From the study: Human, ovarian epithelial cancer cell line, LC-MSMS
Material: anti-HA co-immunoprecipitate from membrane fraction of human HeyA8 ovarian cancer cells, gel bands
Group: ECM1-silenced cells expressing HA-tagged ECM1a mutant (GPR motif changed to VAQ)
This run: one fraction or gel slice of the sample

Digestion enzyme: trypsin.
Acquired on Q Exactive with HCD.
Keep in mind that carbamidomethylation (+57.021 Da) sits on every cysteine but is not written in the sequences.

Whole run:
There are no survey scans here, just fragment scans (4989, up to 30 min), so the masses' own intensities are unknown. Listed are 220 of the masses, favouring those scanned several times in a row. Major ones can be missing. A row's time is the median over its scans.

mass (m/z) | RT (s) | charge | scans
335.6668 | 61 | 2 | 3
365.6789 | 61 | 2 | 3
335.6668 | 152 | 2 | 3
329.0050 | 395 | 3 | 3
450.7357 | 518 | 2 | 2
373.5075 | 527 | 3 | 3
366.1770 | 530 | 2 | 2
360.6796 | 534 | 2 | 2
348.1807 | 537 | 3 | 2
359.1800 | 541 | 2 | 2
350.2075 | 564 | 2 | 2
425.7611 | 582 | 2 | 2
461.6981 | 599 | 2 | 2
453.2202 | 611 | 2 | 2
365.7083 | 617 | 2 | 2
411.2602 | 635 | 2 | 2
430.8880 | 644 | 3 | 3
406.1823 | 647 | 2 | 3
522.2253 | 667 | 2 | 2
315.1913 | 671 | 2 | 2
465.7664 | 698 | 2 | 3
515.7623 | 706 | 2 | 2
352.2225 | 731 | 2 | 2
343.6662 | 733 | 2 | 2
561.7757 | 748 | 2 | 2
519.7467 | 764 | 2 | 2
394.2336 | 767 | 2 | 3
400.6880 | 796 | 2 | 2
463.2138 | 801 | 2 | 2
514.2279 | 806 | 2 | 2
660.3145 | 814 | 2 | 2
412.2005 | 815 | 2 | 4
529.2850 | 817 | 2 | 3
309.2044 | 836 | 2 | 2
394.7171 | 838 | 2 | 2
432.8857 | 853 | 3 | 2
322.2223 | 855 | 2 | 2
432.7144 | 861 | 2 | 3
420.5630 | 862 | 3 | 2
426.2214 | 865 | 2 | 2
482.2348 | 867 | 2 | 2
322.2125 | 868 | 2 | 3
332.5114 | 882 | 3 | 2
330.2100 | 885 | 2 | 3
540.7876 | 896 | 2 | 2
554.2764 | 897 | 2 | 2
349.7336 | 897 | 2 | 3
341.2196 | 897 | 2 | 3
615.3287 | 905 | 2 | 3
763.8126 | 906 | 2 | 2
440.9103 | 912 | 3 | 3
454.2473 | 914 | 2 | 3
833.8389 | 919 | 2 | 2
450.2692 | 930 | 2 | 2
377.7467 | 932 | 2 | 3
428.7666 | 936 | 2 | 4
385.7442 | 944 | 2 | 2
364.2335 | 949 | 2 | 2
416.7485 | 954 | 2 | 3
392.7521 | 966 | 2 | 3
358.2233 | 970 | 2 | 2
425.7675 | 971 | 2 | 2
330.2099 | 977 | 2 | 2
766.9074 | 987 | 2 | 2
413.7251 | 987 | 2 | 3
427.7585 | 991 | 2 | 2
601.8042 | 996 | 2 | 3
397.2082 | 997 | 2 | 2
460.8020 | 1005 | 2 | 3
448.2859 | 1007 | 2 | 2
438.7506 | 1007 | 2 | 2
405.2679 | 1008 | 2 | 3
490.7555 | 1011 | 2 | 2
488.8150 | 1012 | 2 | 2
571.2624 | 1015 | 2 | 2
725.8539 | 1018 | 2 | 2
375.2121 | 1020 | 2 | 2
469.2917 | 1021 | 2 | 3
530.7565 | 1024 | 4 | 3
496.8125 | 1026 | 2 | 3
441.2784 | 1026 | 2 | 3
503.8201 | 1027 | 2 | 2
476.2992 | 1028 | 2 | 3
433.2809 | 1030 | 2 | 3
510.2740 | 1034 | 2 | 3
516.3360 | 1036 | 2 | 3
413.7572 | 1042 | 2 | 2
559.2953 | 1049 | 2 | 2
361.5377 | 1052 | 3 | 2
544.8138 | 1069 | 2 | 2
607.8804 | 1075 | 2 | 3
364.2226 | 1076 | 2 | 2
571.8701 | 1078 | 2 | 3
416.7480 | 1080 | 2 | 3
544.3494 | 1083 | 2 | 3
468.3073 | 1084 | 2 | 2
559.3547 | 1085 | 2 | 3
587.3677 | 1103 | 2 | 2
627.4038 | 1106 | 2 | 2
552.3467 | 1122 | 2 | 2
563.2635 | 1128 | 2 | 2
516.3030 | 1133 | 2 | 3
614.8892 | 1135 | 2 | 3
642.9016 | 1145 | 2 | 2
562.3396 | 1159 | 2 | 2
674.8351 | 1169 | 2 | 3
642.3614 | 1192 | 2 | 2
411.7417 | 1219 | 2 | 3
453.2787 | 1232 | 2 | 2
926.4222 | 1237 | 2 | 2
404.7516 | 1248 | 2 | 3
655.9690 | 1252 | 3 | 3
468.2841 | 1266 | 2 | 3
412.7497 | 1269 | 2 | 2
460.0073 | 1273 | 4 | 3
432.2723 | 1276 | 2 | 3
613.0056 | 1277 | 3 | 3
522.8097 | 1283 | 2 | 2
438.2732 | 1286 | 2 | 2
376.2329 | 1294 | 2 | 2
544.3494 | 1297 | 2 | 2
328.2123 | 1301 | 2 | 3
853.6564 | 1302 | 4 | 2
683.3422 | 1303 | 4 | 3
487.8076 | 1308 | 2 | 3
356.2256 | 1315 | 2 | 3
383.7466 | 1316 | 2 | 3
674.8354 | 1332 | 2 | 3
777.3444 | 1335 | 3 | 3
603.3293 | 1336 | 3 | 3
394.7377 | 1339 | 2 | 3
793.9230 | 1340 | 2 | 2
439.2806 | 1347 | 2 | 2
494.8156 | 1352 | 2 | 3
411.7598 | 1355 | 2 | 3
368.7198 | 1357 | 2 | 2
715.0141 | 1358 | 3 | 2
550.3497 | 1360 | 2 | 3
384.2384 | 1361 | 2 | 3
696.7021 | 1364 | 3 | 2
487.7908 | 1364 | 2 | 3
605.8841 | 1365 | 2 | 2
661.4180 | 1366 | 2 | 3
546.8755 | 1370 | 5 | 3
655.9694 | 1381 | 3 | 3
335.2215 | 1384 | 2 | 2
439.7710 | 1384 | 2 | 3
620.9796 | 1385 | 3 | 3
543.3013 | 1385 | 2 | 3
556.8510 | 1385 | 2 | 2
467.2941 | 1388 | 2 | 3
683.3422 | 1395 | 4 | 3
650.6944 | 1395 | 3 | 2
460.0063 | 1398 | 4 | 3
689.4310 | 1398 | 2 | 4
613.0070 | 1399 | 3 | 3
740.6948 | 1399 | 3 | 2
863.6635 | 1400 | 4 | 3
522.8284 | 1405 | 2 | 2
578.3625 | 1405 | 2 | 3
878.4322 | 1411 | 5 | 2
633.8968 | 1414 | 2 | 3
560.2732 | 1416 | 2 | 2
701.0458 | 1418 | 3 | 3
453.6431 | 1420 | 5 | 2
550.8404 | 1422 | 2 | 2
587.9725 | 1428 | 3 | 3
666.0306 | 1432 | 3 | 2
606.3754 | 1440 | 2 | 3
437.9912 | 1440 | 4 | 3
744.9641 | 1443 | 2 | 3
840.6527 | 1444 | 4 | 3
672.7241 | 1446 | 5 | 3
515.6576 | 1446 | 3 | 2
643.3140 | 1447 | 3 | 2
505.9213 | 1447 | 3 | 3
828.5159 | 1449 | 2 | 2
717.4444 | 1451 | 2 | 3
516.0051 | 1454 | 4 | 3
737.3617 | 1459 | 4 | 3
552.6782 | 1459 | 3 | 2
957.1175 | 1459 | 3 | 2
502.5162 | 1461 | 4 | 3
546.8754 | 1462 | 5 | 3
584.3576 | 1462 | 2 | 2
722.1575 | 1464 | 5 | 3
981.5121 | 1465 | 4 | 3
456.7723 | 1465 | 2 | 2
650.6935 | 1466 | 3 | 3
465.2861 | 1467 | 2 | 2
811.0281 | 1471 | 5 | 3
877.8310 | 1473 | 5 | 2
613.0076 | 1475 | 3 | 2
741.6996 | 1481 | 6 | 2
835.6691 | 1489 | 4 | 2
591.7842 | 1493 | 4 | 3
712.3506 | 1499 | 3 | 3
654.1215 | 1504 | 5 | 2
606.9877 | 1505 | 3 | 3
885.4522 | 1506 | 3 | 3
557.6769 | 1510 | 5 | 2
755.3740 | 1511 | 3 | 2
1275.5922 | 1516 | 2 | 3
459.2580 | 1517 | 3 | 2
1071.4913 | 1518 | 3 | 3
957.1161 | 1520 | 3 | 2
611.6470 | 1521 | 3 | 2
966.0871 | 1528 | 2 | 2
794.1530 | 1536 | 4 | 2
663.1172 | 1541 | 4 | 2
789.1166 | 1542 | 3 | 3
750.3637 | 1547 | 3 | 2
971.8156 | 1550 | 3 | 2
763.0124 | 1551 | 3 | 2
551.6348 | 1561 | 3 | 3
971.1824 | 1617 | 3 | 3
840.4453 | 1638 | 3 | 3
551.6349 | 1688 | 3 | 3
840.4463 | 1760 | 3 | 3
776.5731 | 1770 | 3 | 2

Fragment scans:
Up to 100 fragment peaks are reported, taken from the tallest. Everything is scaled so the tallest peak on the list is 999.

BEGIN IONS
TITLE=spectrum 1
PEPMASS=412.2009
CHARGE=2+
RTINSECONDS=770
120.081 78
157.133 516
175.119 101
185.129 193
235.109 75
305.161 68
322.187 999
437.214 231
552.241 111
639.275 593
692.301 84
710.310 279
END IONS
Proposed sequence: LASDDFR
Conf.: confident
Peak assignments:
120.081  imm. F
157.133  a2
175.119  y1
185.129  b2
305.161  y2-NH3
322.187  y2
437.214  y3
552.241  y4
639.275  y5
692.301  y6-H2O
710.310  y6

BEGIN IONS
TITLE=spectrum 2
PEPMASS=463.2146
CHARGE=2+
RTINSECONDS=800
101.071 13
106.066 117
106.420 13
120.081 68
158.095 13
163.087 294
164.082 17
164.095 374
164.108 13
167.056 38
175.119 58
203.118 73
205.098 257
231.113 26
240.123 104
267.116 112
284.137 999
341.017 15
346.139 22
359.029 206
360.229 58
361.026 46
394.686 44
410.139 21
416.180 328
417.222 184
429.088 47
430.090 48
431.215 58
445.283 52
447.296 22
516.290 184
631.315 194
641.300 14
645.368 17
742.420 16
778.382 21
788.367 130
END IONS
Proposed sequence: M[+15.9949]FDVGGQR
Conf.: confident
From: Guanine nucleotide-binding protein G(i) subunit alpha-2 (GNAI2, P04899) (or a close relative)
Peak assignments:
101.071  imm. Q
120.081  imm. F
158.095  y1-NH3
175.119  y1
231.113  b2-CH4SO
267.116  a2
346.139  b3-CH4SO
410.139  b3
417.222  y4
431.215  precursor-CH4SO++
516.290  y5
631.315  y6
778.382  y7

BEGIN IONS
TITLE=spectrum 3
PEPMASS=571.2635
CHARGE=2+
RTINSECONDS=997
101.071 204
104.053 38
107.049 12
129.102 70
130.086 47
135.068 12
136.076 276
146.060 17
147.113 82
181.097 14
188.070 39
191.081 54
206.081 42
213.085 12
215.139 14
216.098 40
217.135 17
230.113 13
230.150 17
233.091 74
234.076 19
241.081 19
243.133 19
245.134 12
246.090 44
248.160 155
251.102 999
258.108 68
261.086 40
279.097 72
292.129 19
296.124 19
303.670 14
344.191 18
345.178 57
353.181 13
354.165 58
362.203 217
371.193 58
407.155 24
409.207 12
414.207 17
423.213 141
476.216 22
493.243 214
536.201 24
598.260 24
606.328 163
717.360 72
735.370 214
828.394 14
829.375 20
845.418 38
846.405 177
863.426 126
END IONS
Proposed sequence: DYQELMNTK
Conf.: confident
From: Keratin, type II cytoskeletal 1 (KRT1, P04264) (or a close relative), a common contaminant
Peak assignments:
101.071  imm. Q
104.053  imm. M
129.102  y1-H2O
130.086  y1-NH3
136.076  imm. Y
147.113  y1
215.139  internal EL-CO
216.098  internal NT
230.113  internal QE-CO
230.150  y2-H2O
243.133  internal EL
246.090  internal MN
248.160  y2
251.102  a2
258.108  internal QE
261.086  b2-H2O
279.097  b2
292.129  internal YQ
303.670  y5++
344.191  y3-H2O
345.178  y3-NH3
353.181  internal QEL-H2O
362.203  y3
371.193  internal QEL
407.155  b3
423.213  y7-H2O++
476.216  y4-NH3
493.243  y4
536.201  b4
606.328  y5
717.360  y6-H2O
735.370  y6
845.418  y7-H2O
846.405  y7-NH3
863.426  y7

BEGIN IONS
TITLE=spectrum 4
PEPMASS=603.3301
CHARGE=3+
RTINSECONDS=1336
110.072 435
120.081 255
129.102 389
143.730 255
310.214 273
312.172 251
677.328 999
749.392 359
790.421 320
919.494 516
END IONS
Proposed sequence: VAHALAEGLGVIACIGEK
Conf.: tentative
From: Triosephosphate isomerase (TPI1, P60174), if the peptide is right
Peak assignments:
110.072  imm. H
129.102  y1-H2O
677.328  y6
749.392  b8
790.421  y7
919.494  b10

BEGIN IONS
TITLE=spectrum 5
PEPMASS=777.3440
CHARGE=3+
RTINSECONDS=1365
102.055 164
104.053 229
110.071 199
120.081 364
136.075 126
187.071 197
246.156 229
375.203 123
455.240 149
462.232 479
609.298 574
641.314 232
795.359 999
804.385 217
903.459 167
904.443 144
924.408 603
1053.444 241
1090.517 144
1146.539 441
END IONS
Proposed sequence: AFVHWYVGEGMEEGEFSEAR
Conf.: confident
From: Tubulin alpha-1A chain (TUBA1A, Q71U36) (or a close relative)
Peak assignments:
102.055  imm. E
104.053  imm. M
110.071  imm. H
120.081  imm. F
136.075  imm. Y
187.071  internal GE
246.156  y2
375.203  y3
455.240  b4
462.232  y4
609.298  y5
641.314  b5
795.359  y7
804.385  b6
903.459  b7
924.408  y8
1053.444  y9
1146.539  b10

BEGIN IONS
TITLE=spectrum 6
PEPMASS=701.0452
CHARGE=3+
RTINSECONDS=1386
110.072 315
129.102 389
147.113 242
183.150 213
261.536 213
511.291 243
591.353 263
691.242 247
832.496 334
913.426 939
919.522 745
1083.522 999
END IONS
Proposed sequence: KGEPVSAEDLGVSGALTVLMK
Conf.: fairly confident
From: C-1-tetrahydrofolate synthase, cytoplasmic (MTHFD1, P11586)
Peak assignments:
129.102  y1-H2O
147.113  y1
511.291  b5
591.353  y5
832.496  y8
913.426  b9
919.522  y9
1083.522  b11

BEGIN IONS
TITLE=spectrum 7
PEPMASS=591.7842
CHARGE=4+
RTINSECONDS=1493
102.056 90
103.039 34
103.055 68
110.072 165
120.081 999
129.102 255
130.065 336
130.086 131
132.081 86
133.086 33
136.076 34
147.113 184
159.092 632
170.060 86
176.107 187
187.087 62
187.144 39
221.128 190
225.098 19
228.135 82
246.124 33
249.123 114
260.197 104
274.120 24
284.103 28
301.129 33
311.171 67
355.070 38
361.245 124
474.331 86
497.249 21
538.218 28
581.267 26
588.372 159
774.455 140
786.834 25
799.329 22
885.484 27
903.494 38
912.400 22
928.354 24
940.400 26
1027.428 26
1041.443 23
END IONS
Proposed sequence: FTDDDKTDHLSWEWNLTIK
Conf.: confident
From: Rho GDP-dissociation inhibitor 1 (ARHGDIA, P52565)
Peak assignments:
102.056  imm. E
110.072  imm. H
120.081  imm. F
129.102  y1-H2O
130.086  y1-NH3
147.113  y1
159.092  imm. W
221.128  a2
228.135  internal NL
246.124  internal SW-CO
249.123  b2
260.197  y2
274.120  internal SW
301.129  internal WN
361.245  y3
474.331  y4
538.218  b9++
588.372  y5
774.455  y6
786.834  b13-H2O++
885.484  y7-H2O
903.494  y7

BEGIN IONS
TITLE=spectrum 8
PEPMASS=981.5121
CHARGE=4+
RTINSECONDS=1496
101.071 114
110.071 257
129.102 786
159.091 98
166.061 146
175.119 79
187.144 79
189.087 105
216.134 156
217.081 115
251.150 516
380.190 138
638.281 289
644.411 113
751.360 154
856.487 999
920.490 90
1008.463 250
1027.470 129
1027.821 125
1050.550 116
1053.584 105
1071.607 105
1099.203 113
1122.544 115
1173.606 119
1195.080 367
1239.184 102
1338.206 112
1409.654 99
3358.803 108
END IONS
Proposed sequence: LHEEEIQELQAQIQEQHVQIDVDVSKPDLTAALR
Conf.: fairly confident
From: Vimentin (VIM, P08670)
Peak assignments:
101.071  imm. Q
110.071  imm. H
175.119  y1
216.134  internal SK
251.150  b2
380.190  b3
638.281  b5
644.411  y6
751.360  b6
856.487  y8
1008.463  b8
1071.607  y10

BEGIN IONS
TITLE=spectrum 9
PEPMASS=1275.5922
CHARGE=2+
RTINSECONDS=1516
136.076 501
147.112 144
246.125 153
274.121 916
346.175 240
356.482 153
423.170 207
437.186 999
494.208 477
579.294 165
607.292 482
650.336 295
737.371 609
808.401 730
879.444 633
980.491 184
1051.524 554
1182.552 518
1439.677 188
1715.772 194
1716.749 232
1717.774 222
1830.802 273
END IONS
Proposed sequence: LCYVALDFEQEMATAASSSSLEK
Conf.: confident
From: Actin, cytoplasmic 2 (ACTG1, P63261) (or a close relative)
Peak assignments:
136.076  imm. Y
147.112  y1
246.125  a2
274.121  b2
423.170  internal CYV
437.186  b3
494.208  internal CYVA
579.294  a5
607.292  b5
650.336  y6
737.371  y7
808.401  y8
879.444  y9
980.491  y10
1051.524  y11
1182.552  y12
1439.677  y14
1715.772  y16
1830.802  y17

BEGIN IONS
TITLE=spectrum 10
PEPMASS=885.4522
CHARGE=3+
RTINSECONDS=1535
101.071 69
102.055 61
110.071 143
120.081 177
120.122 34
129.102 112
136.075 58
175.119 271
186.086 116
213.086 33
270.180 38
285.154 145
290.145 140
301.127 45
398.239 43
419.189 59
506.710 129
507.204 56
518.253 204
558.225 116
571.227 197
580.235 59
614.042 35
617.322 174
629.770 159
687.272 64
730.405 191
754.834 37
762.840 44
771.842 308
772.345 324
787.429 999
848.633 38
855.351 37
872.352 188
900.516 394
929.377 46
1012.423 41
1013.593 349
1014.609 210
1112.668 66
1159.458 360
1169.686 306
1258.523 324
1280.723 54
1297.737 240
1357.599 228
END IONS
Proposed sequence: HYQEEGQGTEVVQGVLLGLVVEDR
Conf.: confident
From: Eukaryotic translation initiation factor 3 subunit H (EIF3H, O15372)
Peak assignments:
101.071  imm. Q
102.055  imm. E
110.071  imm. H
136.075  imm. Y
175.119  y1
186.086  internal GQ
270.180  internal GVL
285.154  internal VQG
290.145  y2
301.127  b2
398.239  internal QGVL
419.189  y3
506.710  b9-H2O++
507.204  b9-NH3++
518.253  y4
558.225  b4
571.227  b10-H2O++
580.235  b10++
617.322  y5
629.770  b11++
687.272  b5
730.405  y6
762.840  b14-H2O++
771.842  b14++
772.345  b14++ M+1
787.429  y7
872.352  b7
900.516  y8
929.377  b8
1012.423  b9-H2O
1013.593  y9
1112.668  y10
1159.458  b10
1169.686  y11
1258.523  b11
1280.723  y12-NH3
1297.737  y12
1357.599  b12

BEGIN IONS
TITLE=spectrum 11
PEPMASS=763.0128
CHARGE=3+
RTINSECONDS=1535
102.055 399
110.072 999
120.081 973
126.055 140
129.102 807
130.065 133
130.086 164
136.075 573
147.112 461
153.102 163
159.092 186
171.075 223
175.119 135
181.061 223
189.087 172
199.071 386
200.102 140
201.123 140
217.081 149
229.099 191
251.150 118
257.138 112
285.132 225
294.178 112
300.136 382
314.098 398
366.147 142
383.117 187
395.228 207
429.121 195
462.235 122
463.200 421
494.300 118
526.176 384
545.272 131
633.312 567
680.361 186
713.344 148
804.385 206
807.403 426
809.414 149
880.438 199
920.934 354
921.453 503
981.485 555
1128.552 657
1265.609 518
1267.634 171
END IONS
Proposed sequence: ESDDPMAYIHFTAEGEVTFK
Conf.: confident
From: Endoplasmin (HSP90B1, P14625)
Peak assignments:
102.055  a1
110.072  imm. H
120.081  imm. F
129.102  y1-H2O
130.086  y1-NH3
136.075  imm. Y
147.112  y1
189.087  a2
199.071  b2-H2O
201.123  internal VT
217.081  b2
229.099  internal PM
251.150  internal IH
257.138  internal HF-CO
285.132  internal HF
294.178  y2
300.136  internal PMA
314.098  b3-H2O
366.147  internal MAY
395.228  y3
429.121  b4-H2O
463.200  internal PMAY
494.300  y4
526.176  b5-H2O
633.312  y11++
680.361  y6
713.344  internal PMAYIH
809.414  y7
880.438  y8
920.934  y16++
981.485  y9
1128.552  y10
1265.609  y11

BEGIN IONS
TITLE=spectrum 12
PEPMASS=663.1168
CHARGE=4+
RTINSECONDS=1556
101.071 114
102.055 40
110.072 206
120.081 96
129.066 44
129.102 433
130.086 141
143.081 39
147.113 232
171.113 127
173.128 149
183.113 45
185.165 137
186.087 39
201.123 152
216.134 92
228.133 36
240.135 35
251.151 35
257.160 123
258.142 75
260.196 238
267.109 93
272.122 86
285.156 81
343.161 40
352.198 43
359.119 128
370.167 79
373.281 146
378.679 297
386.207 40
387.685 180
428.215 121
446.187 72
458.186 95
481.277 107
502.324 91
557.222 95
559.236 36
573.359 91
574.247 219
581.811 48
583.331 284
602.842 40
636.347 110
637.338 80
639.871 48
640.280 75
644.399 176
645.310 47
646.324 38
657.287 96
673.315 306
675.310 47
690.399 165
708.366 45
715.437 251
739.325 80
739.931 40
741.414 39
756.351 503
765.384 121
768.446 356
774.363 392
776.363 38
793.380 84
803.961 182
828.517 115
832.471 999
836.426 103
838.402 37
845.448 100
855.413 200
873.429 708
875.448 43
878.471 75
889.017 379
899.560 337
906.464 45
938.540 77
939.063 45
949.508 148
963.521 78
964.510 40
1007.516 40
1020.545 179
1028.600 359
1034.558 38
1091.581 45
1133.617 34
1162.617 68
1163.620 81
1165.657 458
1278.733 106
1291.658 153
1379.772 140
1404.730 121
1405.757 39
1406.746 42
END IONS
Proposed sequence: SKDDQVTVIGAGVTLHEALAAAELLK
Conf.: confident
From: Transketolase (TKT, P29401)
Peak assignments:
101.071  imm. Q
102.055  imm. E
110.072  imm. H
129.066  internal GA
129.102  y1-H2O
130.086  y1-NH3
143.081  internal AA
147.113  y1
171.113  internal IG
173.128  internal VT-CO
183.113  internal VT-H2O
186.087  internal GAG
201.123  internal VT
216.134  b2
228.133  internal QV
240.135  internal GVT-H2O
251.151  internal LH
258.142  internal GVT
260.196  y2
267.109  internal HE
272.122  internal AAE
285.156  internal GAGV
343.161  internal DQV
352.198  internal TLH
359.119  internal DDQ
373.281  y3
378.679  b7-H2O++
387.685  b7++
428.215  b8-H2O++
446.187  b4
458.186  internal DDQV
502.324  y4
557.222  b5-NH3
573.359  y5
574.247  b5
583.331  y11++
639.871  y12++
644.399  y6
673.315  b6
690.399  y13++
715.437  y7
739.931  y14++
756.351  b7-H2O
768.446  y15++
774.363  b7
803.961  y16++
828.517  y8
832.471  y17++
855.413  b8-H2O
873.429  b8
889.017  y18++
899.560  y9
938.540  y19++
1028.600  y10
1165.657  y11
1278.733  y12
1379.772  y13

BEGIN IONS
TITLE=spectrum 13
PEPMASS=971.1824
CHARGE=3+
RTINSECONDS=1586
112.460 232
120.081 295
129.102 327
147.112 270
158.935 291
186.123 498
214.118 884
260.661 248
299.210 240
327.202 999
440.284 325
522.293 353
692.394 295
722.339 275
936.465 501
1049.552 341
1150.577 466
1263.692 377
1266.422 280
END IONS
Proposed sequence: NVLIFDLGGGTFDVSILTIEDGIFEVK
Conf.: fairly confident
From: Heat shock cognate 71 kDa protein (HSPA8, P11142) (or a close relative)
Peak assignments:
120.081  imm. F
129.102  y1-H2O
147.112  y1
186.123  a2
214.118  b2
299.210  a3
327.202  b3
440.284  b4
522.293  y4
692.394  y6
936.465  y8
1049.552  y9
1263.692  y11

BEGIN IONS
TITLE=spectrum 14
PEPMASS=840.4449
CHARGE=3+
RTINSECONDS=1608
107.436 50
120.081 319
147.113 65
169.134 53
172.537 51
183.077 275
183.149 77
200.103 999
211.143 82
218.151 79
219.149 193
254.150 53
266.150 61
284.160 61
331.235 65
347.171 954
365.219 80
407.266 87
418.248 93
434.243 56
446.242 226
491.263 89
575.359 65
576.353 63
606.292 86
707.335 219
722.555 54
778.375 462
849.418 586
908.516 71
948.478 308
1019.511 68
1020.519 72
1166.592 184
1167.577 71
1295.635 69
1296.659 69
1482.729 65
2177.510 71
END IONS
Proposed sequence: AQFVPLPVSVSVEFAVAATDCIAK
Conf.: confident
From: Alpha-2-HS-glycoprotein (AHSG, P12763, Bos taurus), a common contaminant
Peak assignments:
120.081  imm. F
147.113  y1
183.077  b2-NH3
183.149  internal PL-CO
200.103  b2
211.143  internal PL
218.151  y2
266.150  internal PVS-H2O
284.160  internal PVS
331.235  y3
347.171  b3
407.266  internal VPLP
418.248  a4
446.242  b4
491.263  y4
606.292  y5
707.335  y6
778.375  y7
849.418  y8
948.478  y9
1019.511  y10
1020.519  y10 M+1
1166.592  y11
1295.635  y12

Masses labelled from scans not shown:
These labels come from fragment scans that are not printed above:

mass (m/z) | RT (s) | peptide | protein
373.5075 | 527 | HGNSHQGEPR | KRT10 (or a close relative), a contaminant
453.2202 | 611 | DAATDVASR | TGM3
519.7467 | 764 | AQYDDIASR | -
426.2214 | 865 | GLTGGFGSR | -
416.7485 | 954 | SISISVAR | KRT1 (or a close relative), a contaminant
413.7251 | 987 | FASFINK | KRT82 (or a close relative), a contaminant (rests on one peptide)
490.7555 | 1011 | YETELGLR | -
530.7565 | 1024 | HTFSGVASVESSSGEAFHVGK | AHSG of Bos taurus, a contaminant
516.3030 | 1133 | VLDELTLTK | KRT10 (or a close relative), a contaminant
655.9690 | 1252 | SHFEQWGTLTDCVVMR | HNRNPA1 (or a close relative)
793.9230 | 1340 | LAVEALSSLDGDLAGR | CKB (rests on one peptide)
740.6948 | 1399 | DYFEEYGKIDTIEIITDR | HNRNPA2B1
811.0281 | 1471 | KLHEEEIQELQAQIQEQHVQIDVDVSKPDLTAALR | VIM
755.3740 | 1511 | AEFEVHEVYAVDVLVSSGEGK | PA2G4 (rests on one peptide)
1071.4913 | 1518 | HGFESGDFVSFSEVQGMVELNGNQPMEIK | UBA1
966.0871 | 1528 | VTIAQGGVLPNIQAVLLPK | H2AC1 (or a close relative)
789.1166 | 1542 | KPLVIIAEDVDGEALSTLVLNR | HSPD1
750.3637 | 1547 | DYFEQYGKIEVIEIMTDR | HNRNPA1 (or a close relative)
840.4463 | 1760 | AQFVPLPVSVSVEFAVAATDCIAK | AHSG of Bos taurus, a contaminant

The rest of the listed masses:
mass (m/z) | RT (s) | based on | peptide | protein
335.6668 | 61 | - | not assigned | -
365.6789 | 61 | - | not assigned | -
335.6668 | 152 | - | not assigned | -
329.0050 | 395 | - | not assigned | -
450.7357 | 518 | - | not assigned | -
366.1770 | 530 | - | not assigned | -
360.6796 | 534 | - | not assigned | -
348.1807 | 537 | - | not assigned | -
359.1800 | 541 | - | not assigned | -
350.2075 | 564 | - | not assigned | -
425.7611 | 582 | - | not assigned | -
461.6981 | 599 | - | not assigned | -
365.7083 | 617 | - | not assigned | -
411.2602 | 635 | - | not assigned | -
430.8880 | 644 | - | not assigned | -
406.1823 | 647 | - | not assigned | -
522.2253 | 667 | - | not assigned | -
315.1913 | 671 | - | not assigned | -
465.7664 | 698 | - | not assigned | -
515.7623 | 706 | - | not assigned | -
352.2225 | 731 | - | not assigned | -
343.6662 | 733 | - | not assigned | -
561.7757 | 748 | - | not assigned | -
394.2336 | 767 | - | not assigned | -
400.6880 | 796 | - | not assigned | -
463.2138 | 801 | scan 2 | M[+15.9949]FDVGGQR | GNAI2 (or a close relative)
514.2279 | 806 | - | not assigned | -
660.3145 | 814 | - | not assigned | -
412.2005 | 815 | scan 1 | LASDDFR | -
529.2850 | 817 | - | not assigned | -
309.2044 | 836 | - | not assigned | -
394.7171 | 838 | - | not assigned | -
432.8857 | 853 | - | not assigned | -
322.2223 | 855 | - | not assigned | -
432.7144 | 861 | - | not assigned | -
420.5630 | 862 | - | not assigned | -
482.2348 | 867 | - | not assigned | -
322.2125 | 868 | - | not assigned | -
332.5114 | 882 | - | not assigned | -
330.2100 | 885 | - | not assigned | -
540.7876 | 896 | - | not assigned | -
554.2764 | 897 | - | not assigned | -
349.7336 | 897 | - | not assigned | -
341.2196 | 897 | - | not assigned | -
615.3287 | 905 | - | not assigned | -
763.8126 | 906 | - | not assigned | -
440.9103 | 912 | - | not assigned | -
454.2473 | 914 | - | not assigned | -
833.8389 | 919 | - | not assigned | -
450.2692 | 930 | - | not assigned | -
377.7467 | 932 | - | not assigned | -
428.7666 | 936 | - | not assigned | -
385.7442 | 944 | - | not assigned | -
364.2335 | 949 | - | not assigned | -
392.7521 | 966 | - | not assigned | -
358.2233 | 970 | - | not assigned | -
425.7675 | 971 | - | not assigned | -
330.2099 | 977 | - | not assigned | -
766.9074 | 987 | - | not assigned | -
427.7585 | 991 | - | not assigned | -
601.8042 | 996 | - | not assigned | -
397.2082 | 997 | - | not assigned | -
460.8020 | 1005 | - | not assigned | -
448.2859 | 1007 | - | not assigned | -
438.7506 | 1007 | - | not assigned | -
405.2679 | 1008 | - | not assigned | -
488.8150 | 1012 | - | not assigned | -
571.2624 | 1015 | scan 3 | DYQELMNTK | KRT1 (or a close relative), a contaminant
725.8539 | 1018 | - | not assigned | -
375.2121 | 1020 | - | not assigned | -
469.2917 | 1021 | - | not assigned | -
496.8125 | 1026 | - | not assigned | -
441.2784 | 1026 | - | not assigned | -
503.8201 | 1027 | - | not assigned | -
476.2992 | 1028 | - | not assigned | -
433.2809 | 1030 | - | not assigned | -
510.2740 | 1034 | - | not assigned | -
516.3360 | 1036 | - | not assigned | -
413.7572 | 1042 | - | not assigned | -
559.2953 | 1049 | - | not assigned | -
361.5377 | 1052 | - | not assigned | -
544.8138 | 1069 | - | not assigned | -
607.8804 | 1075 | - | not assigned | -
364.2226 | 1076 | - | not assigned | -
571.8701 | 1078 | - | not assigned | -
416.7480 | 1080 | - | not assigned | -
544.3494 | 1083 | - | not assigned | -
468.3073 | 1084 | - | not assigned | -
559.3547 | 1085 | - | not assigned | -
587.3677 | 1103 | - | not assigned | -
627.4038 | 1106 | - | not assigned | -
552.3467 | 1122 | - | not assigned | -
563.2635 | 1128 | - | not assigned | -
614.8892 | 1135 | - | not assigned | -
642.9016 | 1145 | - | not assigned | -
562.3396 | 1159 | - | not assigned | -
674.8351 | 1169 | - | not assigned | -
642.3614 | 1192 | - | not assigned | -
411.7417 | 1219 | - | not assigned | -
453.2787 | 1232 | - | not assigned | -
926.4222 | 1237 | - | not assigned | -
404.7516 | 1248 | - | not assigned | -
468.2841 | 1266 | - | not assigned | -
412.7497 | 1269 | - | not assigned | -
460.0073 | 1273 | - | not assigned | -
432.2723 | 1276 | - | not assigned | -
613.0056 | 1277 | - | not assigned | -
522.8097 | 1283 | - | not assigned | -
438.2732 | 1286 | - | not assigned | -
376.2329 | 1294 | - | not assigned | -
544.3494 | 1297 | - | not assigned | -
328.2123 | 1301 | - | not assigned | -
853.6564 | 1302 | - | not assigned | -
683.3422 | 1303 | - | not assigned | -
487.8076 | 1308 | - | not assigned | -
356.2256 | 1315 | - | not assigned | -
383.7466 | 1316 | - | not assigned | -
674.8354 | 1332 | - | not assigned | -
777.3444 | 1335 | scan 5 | AFVHWYVGEGMEEGEFSEAR | TUBA1A (or a close relative)
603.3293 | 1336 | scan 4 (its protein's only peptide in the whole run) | VAHALAEGLGVIACIGEK (uncertain) | TPI1, if the peptide is right (rests on one peptide)
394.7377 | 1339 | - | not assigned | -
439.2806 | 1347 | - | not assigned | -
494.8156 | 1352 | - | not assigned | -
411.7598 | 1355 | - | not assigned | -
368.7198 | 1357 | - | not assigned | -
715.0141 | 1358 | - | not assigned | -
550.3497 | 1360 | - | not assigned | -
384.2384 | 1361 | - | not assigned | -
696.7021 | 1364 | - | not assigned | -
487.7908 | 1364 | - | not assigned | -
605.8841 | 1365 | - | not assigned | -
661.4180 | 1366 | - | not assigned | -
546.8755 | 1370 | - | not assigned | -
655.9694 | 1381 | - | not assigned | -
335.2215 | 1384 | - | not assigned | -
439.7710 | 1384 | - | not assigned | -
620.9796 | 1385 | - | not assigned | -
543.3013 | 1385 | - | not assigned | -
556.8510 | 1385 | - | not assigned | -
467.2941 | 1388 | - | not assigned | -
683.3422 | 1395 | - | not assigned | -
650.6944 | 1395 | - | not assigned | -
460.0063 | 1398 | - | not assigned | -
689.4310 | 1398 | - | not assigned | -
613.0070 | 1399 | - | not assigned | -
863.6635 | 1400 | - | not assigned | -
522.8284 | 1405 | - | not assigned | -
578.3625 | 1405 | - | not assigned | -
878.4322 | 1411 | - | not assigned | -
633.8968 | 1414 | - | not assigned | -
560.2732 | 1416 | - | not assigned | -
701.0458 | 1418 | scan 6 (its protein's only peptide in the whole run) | KGEPVSAEDLGVSGALTVLMK | MTHFD1 (rests on one peptide)
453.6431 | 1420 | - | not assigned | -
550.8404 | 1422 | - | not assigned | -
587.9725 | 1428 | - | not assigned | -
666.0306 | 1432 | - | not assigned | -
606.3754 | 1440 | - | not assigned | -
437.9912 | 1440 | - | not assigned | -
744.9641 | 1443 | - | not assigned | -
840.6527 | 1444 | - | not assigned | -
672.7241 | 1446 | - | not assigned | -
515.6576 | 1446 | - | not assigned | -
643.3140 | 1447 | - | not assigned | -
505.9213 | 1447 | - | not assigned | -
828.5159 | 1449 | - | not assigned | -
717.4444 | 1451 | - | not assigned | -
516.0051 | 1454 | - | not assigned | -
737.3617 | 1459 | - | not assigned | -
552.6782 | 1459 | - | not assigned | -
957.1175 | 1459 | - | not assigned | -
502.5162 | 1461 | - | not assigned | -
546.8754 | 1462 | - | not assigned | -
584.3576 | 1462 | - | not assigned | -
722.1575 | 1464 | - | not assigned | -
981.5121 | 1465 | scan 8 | LHEEEIQELQAQIQEQHVQIDVDVSKPDLTAALR | VIM
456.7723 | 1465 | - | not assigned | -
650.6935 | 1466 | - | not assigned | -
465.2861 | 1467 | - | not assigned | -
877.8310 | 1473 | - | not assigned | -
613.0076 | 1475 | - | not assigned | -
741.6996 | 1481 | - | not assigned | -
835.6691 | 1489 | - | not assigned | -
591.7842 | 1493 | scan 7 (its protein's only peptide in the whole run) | FTDDDKTDHLSWEWNLTIK | ARHGDIA (rests on one peptide)
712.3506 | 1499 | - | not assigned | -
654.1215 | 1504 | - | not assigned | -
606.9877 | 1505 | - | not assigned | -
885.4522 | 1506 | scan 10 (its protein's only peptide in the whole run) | HYQEEGQGTEVVQGVLLGLVVEDR | EIF3H (rests on one peptide)
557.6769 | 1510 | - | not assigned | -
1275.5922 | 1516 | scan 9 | LCYVALDFEQEMATAASSSSLEK | ACTG1 (or a close relative)
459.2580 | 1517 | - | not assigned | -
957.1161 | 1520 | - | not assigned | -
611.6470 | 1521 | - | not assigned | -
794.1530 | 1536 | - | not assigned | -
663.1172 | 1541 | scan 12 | SKDDQVTVIGAGVTLHEALAAAELLK | TKT
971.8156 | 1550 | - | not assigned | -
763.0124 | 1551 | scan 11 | ESDDPMAYIHFTAEGEVTFK | HSP90B1
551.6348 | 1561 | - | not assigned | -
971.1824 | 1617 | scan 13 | NVLIFDLGGGTFDVSILTIEDGIFEVK | HSPA8 (or a close relative)
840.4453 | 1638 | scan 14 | AQFVPLPVSVSVEFAVAATDCIAK | AHSG of Bos taurus, a contaminant
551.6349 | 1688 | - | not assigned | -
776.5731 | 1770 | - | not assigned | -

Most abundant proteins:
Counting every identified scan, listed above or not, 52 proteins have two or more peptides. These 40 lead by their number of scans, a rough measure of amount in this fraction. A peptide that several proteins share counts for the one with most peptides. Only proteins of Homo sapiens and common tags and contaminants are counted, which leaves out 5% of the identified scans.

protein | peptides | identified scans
Keratin, type II cytoskeletal 1 (KRT1, P04264), a common contaminant | 33 | 49
Elongation factor 1-alpha 1 (EEF1A1, P68104) (or a close relative) | 4 | 33
Keratin, type I cytoskeletal 10 (KRT10, P13645), a common contaminant | 21 | 29
Alpha-2-HS-glycoprotein (AHSG, P12763, Bos taurus), a common contaminant | 2 | 29
Keratin, type I cytoskeletal 9 (KRT9, P35527), a common contaminant | 20 | 26
Trypsin (P00761, Sus scrofa), a common contaminant | 9 | 24
Heat shock protein HSP 90-beta (HSP90AB1, P08238) | 3 | 24
Keratin, type I cytoskeletal 14 (KRT14, P02533), a common contaminant | 18 | 19
Albumin (ALB, P02769, Bos taurus), a common contaminant | 7 | 19
Keratin, type II cytoskeletal 6C (KRT6C, P48668) (or a close relative), a common contaminant | 16 | 17
Keratin, type II cytoskeletal 2 epidermal (KRT2, P35908), a common contaminant | 16 | 17
Hornerin (HRNR, Q86YZ3), a common contaminant | 13 | 15
Keratin, type II cuticular Hb3 (KRT83, P78385) (or a close relative), a common contaminant | 11 | 14
Keratin, type II cytoskeletal 5 (KRT5, P13647), a common contaminant | 11 | 12
Tubulin alpha-1A chain (TUBA1A, Q71U36) (or a close relative) | 5 | 9
Elongation factor 2 (EEF2, P13639) | 4 | 9
60 kDa heat shock protein, mitochondrial (HSPD1, P10809) | 3 | 9
Desmoplakin (DSP, P15924) | 8 | 8
Junction plakoglobin (JUP, P14923) | 7 | 8
Actin, cytoplasmic 2 (ACTG1, P63261) (or a close relative) | 5 | 8
Histone H4 (H4C1, P62805) | 5 | 7
Keratin, type I cytoskeletal 16 (KRT16, P08779), a common contaminant | 6 | 6
Histone-binding protein RBBP4 (RBBP4, Q09028) | 2 | 6
Vimentin (VIM, P08670) | 2 | 6
Plakophilin-1 (PKP1, Q13835) | 5 | 5
Alpha-enolase (ENO1, P06733) | 3 | 5
Transketolase (TKT, P29401) | 2 | 5
Desmoglein-1 (DSG1, Q02413), a common contaminant | 4 | 4
Histone H2A type 1-A (H2AC1, Q96QV6) (or a close relative) | 2 | 4
Heterogeneous nuclear ribonucleoprotein A1 (HNRNPA1, P09651) (or a close relative) | 2 | 4
Heat shock cognate 71 kDa protein (HSPA8, P11142) | 3 | 3
Endoplasmic reticulum chaperone BiP (HSPA5, P11021) | 3 | 3
Keratin, type II cytoskeletal 75 (KRT75, O95678), a common contaminant | 2 | 3
Keratin, type II cytoskeletal 79 (KRT79, Q5XKE5) (or a close relative), a common contaminant | 2 | 3
Heterogeneous nuclear ribonucleoproteins A2/B1 (HNRNPA2B1, P22626) | 2 | 3
Spliceosome RNA helicase DDX39B (DDX39B, Q13838) | 2 | 2
Histone H2B type 1-D (H2BC5, P58876) (or a close relative) | 2 | 2
Protein-glutamine gamma-glutamyltransferase E (TGM3, Q08188) | 2 | 2
ADP/ATP translocase 2 (SLC25A5, P05141) | 2 | 2
Trifunctional enzyme subunit alpha, mitochondrial (HADHA, P40939) | 2 | 2